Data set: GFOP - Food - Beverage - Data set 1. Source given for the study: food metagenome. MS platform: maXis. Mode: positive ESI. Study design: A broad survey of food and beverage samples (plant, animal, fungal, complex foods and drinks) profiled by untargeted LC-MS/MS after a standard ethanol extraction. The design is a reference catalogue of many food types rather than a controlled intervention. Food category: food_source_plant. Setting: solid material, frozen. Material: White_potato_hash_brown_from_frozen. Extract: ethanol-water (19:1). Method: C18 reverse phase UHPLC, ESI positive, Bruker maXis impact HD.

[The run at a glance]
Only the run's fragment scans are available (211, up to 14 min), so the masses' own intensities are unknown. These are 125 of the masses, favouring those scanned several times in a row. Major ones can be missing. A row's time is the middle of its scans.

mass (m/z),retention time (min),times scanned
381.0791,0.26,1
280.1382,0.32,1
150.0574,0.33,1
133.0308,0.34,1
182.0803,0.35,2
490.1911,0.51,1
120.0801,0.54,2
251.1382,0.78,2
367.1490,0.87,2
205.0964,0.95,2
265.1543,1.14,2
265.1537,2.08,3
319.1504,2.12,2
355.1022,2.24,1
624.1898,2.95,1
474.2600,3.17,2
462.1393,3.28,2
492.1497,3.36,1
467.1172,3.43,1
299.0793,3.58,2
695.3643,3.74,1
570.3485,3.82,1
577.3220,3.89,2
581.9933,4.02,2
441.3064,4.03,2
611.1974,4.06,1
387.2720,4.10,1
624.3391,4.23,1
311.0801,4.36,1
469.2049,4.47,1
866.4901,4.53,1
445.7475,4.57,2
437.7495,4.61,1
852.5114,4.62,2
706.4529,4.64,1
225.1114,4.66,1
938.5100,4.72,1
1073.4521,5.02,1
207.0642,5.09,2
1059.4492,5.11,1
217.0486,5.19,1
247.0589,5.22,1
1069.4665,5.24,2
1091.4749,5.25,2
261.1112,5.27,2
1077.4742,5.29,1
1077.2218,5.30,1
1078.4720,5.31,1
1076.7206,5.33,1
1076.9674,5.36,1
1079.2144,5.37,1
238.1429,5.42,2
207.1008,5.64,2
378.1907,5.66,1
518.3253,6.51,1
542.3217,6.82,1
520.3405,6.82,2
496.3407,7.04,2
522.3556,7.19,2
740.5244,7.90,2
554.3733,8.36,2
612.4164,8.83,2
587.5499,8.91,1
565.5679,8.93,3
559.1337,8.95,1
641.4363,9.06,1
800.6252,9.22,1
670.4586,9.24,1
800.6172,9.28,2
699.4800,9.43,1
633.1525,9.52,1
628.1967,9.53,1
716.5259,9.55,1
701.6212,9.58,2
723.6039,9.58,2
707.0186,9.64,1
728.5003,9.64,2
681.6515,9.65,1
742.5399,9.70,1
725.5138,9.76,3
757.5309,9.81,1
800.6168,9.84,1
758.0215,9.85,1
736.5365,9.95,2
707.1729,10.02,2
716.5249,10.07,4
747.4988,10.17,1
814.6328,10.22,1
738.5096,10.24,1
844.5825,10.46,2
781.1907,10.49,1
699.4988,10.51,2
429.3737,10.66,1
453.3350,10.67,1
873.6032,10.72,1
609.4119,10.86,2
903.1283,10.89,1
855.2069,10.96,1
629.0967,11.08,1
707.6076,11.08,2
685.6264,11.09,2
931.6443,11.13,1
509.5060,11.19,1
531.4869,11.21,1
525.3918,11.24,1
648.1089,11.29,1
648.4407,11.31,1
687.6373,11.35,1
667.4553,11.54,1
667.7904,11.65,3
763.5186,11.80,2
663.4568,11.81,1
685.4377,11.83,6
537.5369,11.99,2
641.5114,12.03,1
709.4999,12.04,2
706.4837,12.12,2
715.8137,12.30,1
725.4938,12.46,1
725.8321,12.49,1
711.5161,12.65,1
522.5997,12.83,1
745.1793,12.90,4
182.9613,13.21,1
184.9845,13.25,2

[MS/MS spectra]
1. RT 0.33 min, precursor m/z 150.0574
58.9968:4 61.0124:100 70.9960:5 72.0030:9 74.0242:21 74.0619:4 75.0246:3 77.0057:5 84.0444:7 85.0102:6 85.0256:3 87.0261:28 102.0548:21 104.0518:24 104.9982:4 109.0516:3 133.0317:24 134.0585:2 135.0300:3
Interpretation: C5H11NO2S, seen as [M+H]+; assigned to Methionine, CSCCC(N)C(=O)O. Likely class: Carboxylic acids and derivatives.
Peak assignments:
  133.0317 = C5H9O2S+
  104.9982 = C3H5O2S+
  104.0518 = C4H10NS+
  102.0548 = C4H8NO2+
  87.0261 = C4H7S+
  85.0102 = C4H5S+
  84.0444 = C4H6NO+
  77.0057 = C2H5OS+
  74.0242 = C2H4NO2+
  70.9960 = C3H3S+
Structure candidates for C5H11NO2S [M+H]+, most likely first:
  Methionine, CSCCC(N)C(=O)O (0.96)
  other (0.04)

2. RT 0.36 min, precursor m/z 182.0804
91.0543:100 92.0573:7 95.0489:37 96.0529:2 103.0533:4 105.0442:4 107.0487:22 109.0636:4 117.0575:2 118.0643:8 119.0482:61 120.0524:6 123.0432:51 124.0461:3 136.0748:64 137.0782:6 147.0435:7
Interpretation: C9H11NO3, seen as [M+H]+. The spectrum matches Tyrosine, NC(Cc1ccc(O)cc1)C(=O)O (MSI level 2).
Peak assignments:
  147.0435 = C9H7O2+
  136.0748 = C8H10NO+ tyrosine immonium
  123.0432 = C7H7O2+
  119.0482 = C8H7O+
  118.0643 = C8H8N+
  109.0636 = C7H9O+ (*Cc1ccc(O)cc1)
  107.0487 = C7H7O+ hydroxybenzyl
  103.0533 = C8H7+
  95.0489 = C6H7O+ (*c1ccc(O)cc1)
  91.0543 = C7H7+ benzyl/tropylium

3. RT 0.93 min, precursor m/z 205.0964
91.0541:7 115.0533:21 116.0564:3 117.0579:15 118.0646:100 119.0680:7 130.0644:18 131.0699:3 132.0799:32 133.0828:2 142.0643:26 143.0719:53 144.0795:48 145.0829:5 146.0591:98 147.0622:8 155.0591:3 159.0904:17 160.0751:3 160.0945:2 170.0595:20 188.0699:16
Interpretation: Putatively Tryptophan (C11H12N2O2, [M+H]+): NC(Cc1c[nH]c2ccccc12)C(=O)O.
Peak assignments:
  188.0699 = C11H10NO2+
  170.0595 = C11H8NO+
  159.0904 = C10H11N2+ tryptophan immonium
  146.0591 = C9H8NO+
  144.0795 = C10H10N+
  142.0643 = C10H8N+
  132.0799 = C9H10N+ (*Cc1c[nH]c2ccccc12)
  130.0644 = C9H8N+ indolylmethyl (quinolinium)
  118.0646 = C8H8N+ (*c1c[nH]c2ccccc12)
  115.0533 = C9H7+
  91.0541 = C7H7+

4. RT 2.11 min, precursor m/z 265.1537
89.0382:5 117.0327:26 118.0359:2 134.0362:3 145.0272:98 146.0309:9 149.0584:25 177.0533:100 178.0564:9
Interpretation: Feruloylputrescine, C14H20N2O3, [M+H]+, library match (level 2). SMILES COc1cc(C=CC(=O)NCCCCN)ccc1O. Belongs to Phenylpropanoids and polyketides / Cinnamic acids and derivatives.
Peak assignments:
  177.0533 = C10H9O3+ feruloyl acylium
  149.0584 = C9H9O2+ (*C=Cc1ccc(O)c(OC)c1)
  145.0272 = C9H5O2+
  117.0327 = C8H5O+
  89.0382 = C7H5+

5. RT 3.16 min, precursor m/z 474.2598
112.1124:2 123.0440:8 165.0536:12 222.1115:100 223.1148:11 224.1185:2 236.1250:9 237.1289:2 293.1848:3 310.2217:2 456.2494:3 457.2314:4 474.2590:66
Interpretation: Likely Di-dihydrocaffeoyl spermidine, O=C(CCc1ccc(O)c(O)c1)NCCCCNCCCNC(=O)CCc1ccc(O)c(O)c1 (C25H35N3O6, [M+H]+). Likely class: Phenols.
Peak assignments:
  474.2590 = precursor
  222.1115 = C12H16NO3+ (*CCCNC(=O)CCc1ccc(O)c(O)c1)
  165.0536 = C9H9O3+ (*C(=O)CCc1ccc(O)c(O)c1)
  123.0440 = C7H7O2+ (*Cc1ccc(O)c(O)c1)
Structure candidates for C25H35N3O6 [M+H]+, most likely first:
  Di-dihydrocaffeoyl spermidine, O=C(CCc1ccc(O)c(O)c1)NCCCCNCCCNC(=O)CCc1ccc(O)c(O)c1 (0.81)
  NCCCCN(CCCNC(=O)CCc1ccc(O)c(O)c1)C(=O)CCc1ccc(O)c(O)c1 (0.06)
  NCCCNCCCCN(C(=O)CCc1ccc(O)c(O)c1)C(=O)CCc1ccc(O)c(O)c1 (0.03)
  NCCCN(CCCCNC(=O)CCc1ccc(O)c(O)c1)C(=O)CCc1ccc(O)c(O)c1 (0.03)
  other (0.07)

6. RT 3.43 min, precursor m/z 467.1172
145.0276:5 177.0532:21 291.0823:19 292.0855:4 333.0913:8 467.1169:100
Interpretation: [M+Na]+ of C19H24O12; probably COc1cc(C=CC(=O)OCC(O)COC2OC(C(=O)O)C(O)C(O)C2O)ccc1O or a near isomer. Likely class: Organooxygen compounds.
Peak assignments:
  467.1169 = precursor
  333.0913 = C15H18NaO7+
  291.0823 = C13H16NaO6+
  145.0276 = C9H5O2+
Structure candidates for C19H24O12 [M+Na]+, most likely first:
  COc1cc(C=CC(=O)OCC(O)COC2OC(C(=O)O)C(O)C(O)C2O)ccc1O (0.20)
  COc1cc(C=CC(=O)OCC(CO)OC2OC(C(=O)O)C(O)C(O)C2O)ccc1O (in silico) (0.04)
  other (0.76)

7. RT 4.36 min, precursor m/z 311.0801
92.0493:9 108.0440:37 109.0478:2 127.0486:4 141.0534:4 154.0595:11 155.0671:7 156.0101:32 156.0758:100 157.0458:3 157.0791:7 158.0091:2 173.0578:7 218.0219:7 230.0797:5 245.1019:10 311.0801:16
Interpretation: Likely Sulfadimethoxine, COc1cc(NS(=O)(=O)c2ccc(N)cc2)nc(OC)n1 (C12H14N4O4S, [M+H]+). Likely class: Benzene and substituted derivatives.
Peak assignments:
  311.0801 = precursor
  245.1019 = C12H13N4O2+
  218.0219 = C6H8N3O4S+ (*S(=O)(=O)Nc1cc(OC)nc(OC)n1)
  156.0758 = C6H10N3O2+ (*Nc1cc(OC)nc(OC)n1)
  156.0101 = C6H6NO2S+ (*S(=O)(=O)c1ccc(N)cc1)
  154.0595 = C6H8N3O2+ (*Nc1cc(OC)nc(OC)n1)
  141.0534 = C7H9O3+
  127.0486 = C5H7N2O2+
  108.0440 = C6H6NO+
  92.0493 = C6H6N+ (*c1ccc(N)cc1)
Structure candidates for C12H14N4O4S [M+H]+, most likely first:
  Sulfadimethoxine, COc1cc(NS(=O)(=O)c2ccc(N)cc2)nc(OC)n1 (0.79)
  sulphamoprine, COc1cc(OC)nc(NS(=O)(=O)c2ccc(N)cc2)n1 (0.09)
  Sulfadoxine, COc1ncnc(NS(=O)(=O)c2ccc(N)cc2)c1OC (0.05)
  other (0.07)

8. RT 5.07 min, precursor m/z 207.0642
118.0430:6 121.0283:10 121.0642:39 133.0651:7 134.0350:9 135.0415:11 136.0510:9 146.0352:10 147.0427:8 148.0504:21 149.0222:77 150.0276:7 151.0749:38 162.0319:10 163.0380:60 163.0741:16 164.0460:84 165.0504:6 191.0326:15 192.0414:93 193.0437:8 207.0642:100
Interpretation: Putatively Citropten (C11H10O4, [M+H]+): c1cc(=O)oc2cc(OC)cc(OC)c12.
Peak assignments:
  207.0642 = precursor
  191.0326 = C10H7O4+
  163.0741 = C10H11O2+
  163.0380 = C9H7O3+
  151.0749 = C9H11O2+
  149.0222 = C8H5O3+
  147.0427 = C9H7O2+
  135.0415 = C8H7O2+
  133.0651 = C9H9O+
  121.0642 = C8H9O+
  121.0283 = C7H5O2+

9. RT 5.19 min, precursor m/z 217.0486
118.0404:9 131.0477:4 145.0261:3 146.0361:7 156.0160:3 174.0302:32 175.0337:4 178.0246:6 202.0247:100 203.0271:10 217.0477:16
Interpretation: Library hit: Bergapten; C12H8O4; [M+H]+; COc1c2ccoc2cc2oc(=O)ccc12. The spectrum does not separate it from Isobergaptene (COc1cc2occc2c2oc(=O)ccc12).
Peak assignments:
  217.0477 = precursor
  145.0261 = C9H5O2+
  131.0477 = C9H7O+

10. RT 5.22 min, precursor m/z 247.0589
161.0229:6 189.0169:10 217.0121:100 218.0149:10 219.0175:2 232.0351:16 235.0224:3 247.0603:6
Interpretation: C13H10O5, seen as [M+H]+. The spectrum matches Isopimpinellin, COc1c2ccoc2c(OC)c2oc(=O)ccc12 (MSI level 2). Belongs to Phenylpropanoids and polyketides / Coumarins and derivatives.
Peak assignments:
  247.0603 = precursor
  161.0229 = C9H5O3+

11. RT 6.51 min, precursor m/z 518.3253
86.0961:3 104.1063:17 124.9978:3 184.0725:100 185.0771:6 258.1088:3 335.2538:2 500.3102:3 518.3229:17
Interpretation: Level 3: LPC 18:3 | C26H48NO7P | [M+H]+.
Peak assignments:
  518.3229 = precursor
  184.0725 = C5H15NO4P+
  104.1063 = C5H14NO+

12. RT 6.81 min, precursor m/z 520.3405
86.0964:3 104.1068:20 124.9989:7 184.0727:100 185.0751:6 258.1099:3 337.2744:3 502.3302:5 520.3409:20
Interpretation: LPC 18:2, C26H50NO7P, [M+H]+; lysophosphatidylcholine by its class-specific fragments. Double-bond position and branching are not determined.
Peak assignments:
  520.3409 = precursor
  502.3302 = C26H49NO6P+
  124.9989 = C2H6O4P+
  104.1068 = C5H14NO+

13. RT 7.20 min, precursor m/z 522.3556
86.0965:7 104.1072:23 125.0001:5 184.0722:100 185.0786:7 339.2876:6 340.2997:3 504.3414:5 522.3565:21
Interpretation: [M+H]+ of LPC 18:1, C26H52NO7P (rule-based lipid annotation).
Peak assignments:
  522.3565 = precursor
  504.3414 = C26H51NO6P+
  339.2876 = C21H39O3+
  185.0786 = C9H13O4+
  184.0722 = C5H15NO4P+
  125.0001 = C2H6O4P+
  104.1072 = C5H14NO+
  86.0965 = C5H12N+

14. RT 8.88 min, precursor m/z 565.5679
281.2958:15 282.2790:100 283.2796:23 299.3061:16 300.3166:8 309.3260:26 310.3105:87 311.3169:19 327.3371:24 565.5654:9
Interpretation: [M+H]+ of C36H72N2O2; a weak lead is N-[2-(hexadecanoylamino)ethyl]octadecanamide, CCCCCCCCCCCCCCCCCC(=O)NCCNC(=O)CCCCCCCCCCCCCCC or something close to it.
Peak assignments:
  565.5654 = precursor
  327.3371 = C20H43N2O+
  310.3105 = C20H40NO+
  309.3260 = C20H41N2+
  299.3061 = C18H39N2O+
  282.2790 = C18H36NO+
  281.2958 = C18H37N2+
Structure candidates for C36H72N2O2 [M+H]+, most likely first:
  N-[2-(hexadecanoylamino)ethyl]octadecanamide, CCCCCCCCCCCCCCCCCC(=O)NCCNC(=O)CCCCCCCCCCCCCCC (0.43)
  other (0.57)

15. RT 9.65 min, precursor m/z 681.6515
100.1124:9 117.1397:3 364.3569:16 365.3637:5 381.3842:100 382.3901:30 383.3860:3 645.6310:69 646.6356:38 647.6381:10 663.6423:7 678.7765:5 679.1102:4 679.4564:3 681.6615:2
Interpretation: [M+H]+ of C42H84N2O4; a weak lead is CCCCCCC(O)CCCCCCCCCCC(=O)NCCCCCCNC(=O)CCCCCCCCCCC(O)CCCCCC or something close to it. Likely class: Fatty Acyls.
Peak assignments:
  663.6423 = C42H83N2O3+
  645.6310 = C42H81N2O2+
  381.3842 = C24H49N2O+
  364.3569 = C24H46NO+
  100.1124 = C6H14N+

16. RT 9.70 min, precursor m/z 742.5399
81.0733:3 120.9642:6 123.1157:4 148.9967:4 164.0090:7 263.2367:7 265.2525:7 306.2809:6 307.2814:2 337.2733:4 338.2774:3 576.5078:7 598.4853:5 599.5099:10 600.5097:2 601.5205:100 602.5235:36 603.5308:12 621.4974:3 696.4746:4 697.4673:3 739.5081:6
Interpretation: [M+H]+ of PE 36:3, C41H76NO8P (rule-based lipid annotation).
Peak assignments:
  603.5308 = C39H71O4+
  601.5205 = C39H69O4+
  599.5099 = C36H72O4P+
  337.2733 = C21H37O3+
  306.2809 = C20H36NO+
  265.2525 = C18H33O+
  263.2367 = C18H31O+
  164.0090 = C4H7NO4P+
  123.1157 = C9H15+

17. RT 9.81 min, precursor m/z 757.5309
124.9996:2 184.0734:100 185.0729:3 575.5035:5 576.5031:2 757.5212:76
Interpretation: A weak lead: SM 39:9;O2, C44H73N2O6P, [M+H]+.

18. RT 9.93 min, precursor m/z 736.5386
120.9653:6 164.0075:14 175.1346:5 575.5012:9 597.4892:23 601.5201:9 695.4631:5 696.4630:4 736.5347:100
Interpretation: A weak lead: HexCer 34:2;O3, C40H75NO9, [M+Na]+. This ion alone may not settle the call.

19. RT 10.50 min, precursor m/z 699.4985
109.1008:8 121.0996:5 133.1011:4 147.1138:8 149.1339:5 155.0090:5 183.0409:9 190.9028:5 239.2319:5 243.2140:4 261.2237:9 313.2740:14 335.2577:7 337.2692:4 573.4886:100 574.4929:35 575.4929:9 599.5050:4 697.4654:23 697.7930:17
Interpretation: [M+H]+ of C39H71O8P; a weak lead is CCC=CCC=CCC=CCCCCCCCC(=O)OC(COC(=O)CCCCCCCCCCCCCCC)COP(=O)(O)OCC or something close to it.
Peak assignments:
  599.5050 = C39H67O4+
  573.4886 = C37H65O4+
  337.2692 = C21H37O3+
  335.2577 = C21H35O3+
  313.2740 = C19H37O3+
  183.0409 = C5H12O5P+
  155.0090 = C3H8O5P+
  133.1011 = C10H13+
  121.0996 = C9H13+
  109.1008 = C8H13+

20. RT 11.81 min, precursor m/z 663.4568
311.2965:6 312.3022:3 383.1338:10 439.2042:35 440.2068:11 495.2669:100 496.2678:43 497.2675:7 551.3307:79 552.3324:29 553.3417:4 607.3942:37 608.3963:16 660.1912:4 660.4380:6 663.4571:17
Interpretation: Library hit: Tris(2,4-di-tert-butylphenyl)phosphate; C42H63O4P; [M+H]+; CC(C)(C)c1ccc(OP(=O)(Oc2ccc(C(C)(C)C)cc2C(C)(C)C)Oc2ccc(C(C)(C)C)cc2C(C)(C)C)c(C(C)(C)C)c1. Compound class: Organic acids and derivatives > Organic phosphoric acids and derivatives.
Peak assignments:
  663.4571 = precursor
  607.3942 = C38H56O4P+
  551.3307 = C34H48O4P+
  495.2669 = C30H40O4P+
  439.2042 = C26H32O4P+

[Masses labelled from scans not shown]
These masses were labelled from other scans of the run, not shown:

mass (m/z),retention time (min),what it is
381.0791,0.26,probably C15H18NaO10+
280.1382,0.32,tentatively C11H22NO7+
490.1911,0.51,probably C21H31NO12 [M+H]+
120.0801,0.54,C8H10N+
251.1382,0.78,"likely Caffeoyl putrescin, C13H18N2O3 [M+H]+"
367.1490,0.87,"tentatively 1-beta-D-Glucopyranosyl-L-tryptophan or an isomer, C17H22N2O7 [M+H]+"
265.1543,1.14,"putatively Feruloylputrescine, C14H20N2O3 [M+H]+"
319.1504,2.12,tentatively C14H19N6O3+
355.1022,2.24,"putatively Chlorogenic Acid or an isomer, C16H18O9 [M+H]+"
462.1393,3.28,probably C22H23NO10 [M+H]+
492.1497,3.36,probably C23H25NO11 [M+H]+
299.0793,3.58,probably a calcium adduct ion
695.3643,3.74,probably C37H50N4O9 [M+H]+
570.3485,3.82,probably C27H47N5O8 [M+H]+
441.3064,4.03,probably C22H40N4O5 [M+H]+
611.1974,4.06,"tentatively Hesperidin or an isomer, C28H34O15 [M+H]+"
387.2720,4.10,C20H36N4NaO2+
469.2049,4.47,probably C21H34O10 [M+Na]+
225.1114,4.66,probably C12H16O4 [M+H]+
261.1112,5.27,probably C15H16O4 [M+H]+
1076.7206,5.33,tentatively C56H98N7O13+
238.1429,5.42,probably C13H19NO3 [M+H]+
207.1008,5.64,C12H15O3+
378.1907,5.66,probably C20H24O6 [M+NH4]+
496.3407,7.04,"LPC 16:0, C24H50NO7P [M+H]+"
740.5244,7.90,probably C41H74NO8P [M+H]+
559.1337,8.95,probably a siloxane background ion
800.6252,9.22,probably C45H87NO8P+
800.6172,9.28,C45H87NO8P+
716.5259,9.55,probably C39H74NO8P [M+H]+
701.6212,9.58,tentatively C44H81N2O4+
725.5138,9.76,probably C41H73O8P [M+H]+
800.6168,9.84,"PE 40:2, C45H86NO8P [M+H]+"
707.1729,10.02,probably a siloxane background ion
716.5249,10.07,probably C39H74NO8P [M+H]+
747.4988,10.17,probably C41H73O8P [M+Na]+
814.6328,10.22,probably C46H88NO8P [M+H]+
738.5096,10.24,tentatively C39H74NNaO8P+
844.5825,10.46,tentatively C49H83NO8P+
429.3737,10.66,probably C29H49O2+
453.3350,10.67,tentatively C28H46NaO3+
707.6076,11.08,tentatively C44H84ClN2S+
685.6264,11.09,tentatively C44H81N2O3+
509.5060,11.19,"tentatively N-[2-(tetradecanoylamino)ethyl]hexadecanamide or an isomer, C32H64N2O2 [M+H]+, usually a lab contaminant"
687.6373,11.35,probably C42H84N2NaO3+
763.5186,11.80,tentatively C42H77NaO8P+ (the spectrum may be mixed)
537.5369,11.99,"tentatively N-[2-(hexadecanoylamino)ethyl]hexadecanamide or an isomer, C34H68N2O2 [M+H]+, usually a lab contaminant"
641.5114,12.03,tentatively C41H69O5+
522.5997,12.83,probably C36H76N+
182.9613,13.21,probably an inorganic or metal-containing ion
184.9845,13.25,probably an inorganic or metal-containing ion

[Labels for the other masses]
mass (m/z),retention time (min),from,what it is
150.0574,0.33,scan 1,"Methionine, C5H11NO2S [M+H]+"
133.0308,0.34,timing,probably [M+H-NH3]+ of the molecule that gives 150.0574 (Methionine)
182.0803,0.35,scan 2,"putatively Tyrosine, C9H11NO3 [M+H]+"
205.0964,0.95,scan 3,"putatively Tryptophan, C11H12N2O2 [M+H]+"
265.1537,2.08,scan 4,"putatively Feruloylputrescine, C14H20N2O3 [M+H]+"
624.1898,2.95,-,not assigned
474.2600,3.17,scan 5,"likely Di-dihydrocaffeoyl spermidine, C25H35N3O6 [M+H]+"
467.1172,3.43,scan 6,"likely COc1cc(C=CC(=O)OCC(O)COC2OC(C(=O)O)C(O)C(O)C2O)ccc1O or an isomer, C19H24O12 [M+Na]+"
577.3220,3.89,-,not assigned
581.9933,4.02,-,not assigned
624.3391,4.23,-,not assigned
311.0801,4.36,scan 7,"likely Sulfadimethoxine, C12H14N4O4S [M+H]+, often an added standard"
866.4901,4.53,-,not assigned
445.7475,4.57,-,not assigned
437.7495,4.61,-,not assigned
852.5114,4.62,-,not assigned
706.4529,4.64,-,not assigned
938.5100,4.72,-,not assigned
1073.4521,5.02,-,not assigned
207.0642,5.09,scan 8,"putatively Citropten, C11H10O4 [M+H]+"
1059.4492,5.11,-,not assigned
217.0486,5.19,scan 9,"putatively Bergapten or an isomer, C12H8O4 [M+H]+"
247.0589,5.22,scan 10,"putatively Isopimpinellin, C13H10O5 [M+H]+"
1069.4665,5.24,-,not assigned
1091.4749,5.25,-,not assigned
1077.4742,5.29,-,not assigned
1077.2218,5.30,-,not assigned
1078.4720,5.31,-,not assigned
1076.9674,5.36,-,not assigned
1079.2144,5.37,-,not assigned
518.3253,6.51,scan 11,"LPC 18:3, C26H48NO7P [M+H]+"
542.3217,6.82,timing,probably [M+Na]+ of the molecule that gives 520.3405 (LPC 18:2)
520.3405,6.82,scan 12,"LPC 18:2, C26H50NO7P [M+H]+"
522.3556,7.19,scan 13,"LPC 18:1, C26H52NO7P [M+H]+"
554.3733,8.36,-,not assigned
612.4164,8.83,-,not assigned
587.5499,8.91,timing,"probably [M+Na]+ of the molecule that gives 565.5679 (tentatively N-[2-(hexadecanoylamino)ethyl]octadecanamide or an isomer), usually a lab contaminant"
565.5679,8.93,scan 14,"tentatively N-[2-(hexadecanoylamino)ethyl]octadecanamide or an isomer, C36H72N2O2 [M+H]+, usually a lab contaminant"
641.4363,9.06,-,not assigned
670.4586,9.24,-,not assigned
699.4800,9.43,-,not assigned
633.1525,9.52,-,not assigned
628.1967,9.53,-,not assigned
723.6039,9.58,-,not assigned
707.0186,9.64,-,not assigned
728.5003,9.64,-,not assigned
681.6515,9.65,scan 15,"tentatively CCCCCCC(O)CCCCCCCCCCC(=O)NCCCCCCNC(=O)CCCCCCCCCCC(O)CCCCCC or an isomer, C42H84N2O4 [M+H]+, usually a lab contaminant"
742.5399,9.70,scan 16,"PE 36:3, C41H76NO8P [M+H]+"
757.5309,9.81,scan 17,"tentatively SM 39:9;O2, C44H73N2O6P [M+H]+"
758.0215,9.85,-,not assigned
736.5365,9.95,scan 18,"tentatively HexCer 34:2;O3, C40H75NO9 [M+Na]+"
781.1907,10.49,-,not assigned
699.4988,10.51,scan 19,"tentatively CCC=CCC=CCC=CCCCCCCCC(=O)OC(COC(=O)CCCCCCCCCCCCCCC)COP(=O)(O)OCC or an isomer, C39H71O8P [M+H]+"
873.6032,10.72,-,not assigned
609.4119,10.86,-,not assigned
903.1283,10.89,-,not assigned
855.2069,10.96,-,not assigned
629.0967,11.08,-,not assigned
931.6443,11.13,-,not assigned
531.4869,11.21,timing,"probably [M+Na]+ of the molecule that gives 509.5060 (C32H64N2O2), usually a lab contaminant"
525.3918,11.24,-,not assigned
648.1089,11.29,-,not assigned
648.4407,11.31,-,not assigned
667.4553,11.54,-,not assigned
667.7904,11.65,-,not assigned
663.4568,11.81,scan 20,"putatively Tris(2,4-di-tert-butylphenyl)phosphate, C42H63O4P [M+H]+, usually a lab contaminant"
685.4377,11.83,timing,"probably [M+Na]+ of the molecule that gives 663.4568 (putatively Tris(2,4-di-tert-butylphenyl)phosphate), usually a lab contaminant"
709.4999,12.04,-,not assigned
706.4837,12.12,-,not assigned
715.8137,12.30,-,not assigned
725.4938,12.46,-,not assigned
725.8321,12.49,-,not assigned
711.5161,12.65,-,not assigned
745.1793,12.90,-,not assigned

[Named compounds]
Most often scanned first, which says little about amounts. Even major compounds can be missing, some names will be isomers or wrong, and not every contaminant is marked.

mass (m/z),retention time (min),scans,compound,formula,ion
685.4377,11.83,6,"putatively Tris(2,4-di-tert-butylphenyl)phosphate, usually a lab contaminant",C42H63O4P,probably [M+Na]+
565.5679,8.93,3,"tentatively N-[2-(hexadecanoylamino)ethyl]octadecanamide or an isomer, usually a lab contaminant",C36H72N2O2,[M+H]+
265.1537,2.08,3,putatively Feruloylputrescine,C14H20N2O3,[M+H]+
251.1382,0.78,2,likely Caffeoyl putrescin,C13H18N2O3,[M+H]+
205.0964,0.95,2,putatively Tryptophan,C11H12N2O2,[M+H]+
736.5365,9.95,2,tentatively HexCer 34:2;O3,C40H75NO9,[M+Na]+
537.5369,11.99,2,"tentatively N-[2-(hexadecanoylamino)ethyl]hexadecanamide or an isomer, usually a lab contaminant",C34H68N2O2,[M+H]+
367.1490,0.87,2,tentatively 1-beta-D-Glucopyranosyl-L-tryptophan or an isomer,C17H22N2O7,[M+H]+
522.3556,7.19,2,LPC 18:1,C26H52NO7P,[M+H]+
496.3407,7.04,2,LPC 16:0,C24H50NO7P,[M+H]+
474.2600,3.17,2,likely Di-dihydrocaffeoyl spermidine,C25H35N3O6,[M+H]+
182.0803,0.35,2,putatively Tyrosine,C9H11NO3,[M+H]+
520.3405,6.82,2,LPC 18:2,C26H50NO7P,[M+H]+
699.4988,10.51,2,tentatively CCC=CCC=CCC=CCCCCCCCC(=O)OC(COC(=O)CCCCCCCCCCCCCCC)COP(=O)(O)OCC or an isomer,C39H71O8P,[M+H]+
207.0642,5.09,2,putatively Citropten,C11H10O4,[M+H]+
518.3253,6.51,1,LPC 18:3,C26H48NO7P,[M+H]+
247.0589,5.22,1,putatively Isopimpinellin,C13H10O5,[M+H]+
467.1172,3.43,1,likely COc1cc(C=CC(=O)OCC(O)COC2OC(C(=O)O)C(O)C(O)C2O)ccc1O or an isomer,C19H24O12,[M+Na]+
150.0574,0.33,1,Methionine,C5H11NO2S,[M+H]+
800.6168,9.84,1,PE 40:2,C45H86NO8P,[M+H]+
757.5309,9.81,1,tentatively SM 39:9;O2,C44H73N2O6P,[M+H]+
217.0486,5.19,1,putatively Bergapten or an isomer,C12H8O4,[M+H]+
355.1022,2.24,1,putatively Chlorogenic Acid or an isomer,C16H18O9,[M+H]+
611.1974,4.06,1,tentatively Hesperidin or an isomer,C28H34O15,[M+H]+
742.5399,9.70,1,PE 36:3,C41H76NO8P,[M+H]+
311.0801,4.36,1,"likely Sulfadimethoxine, often an added standard",C12H14N4O4S,[M+H]+
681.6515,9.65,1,"tentatively CCCCCCC(O)CCCCCCCCCCC(=O)NCCCCCCNC(=O)CCCCCCCCCCC(O)CCCCCC or an isomer, usually a lab contaminant",C42H84N2O4,[M+H]+
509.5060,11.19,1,"tentatively N-[2-(tetradecanoylamino)ethyl]hexadecanamide or an isomer, usually a lab contaminant",C32H64N2O2,[M+H]+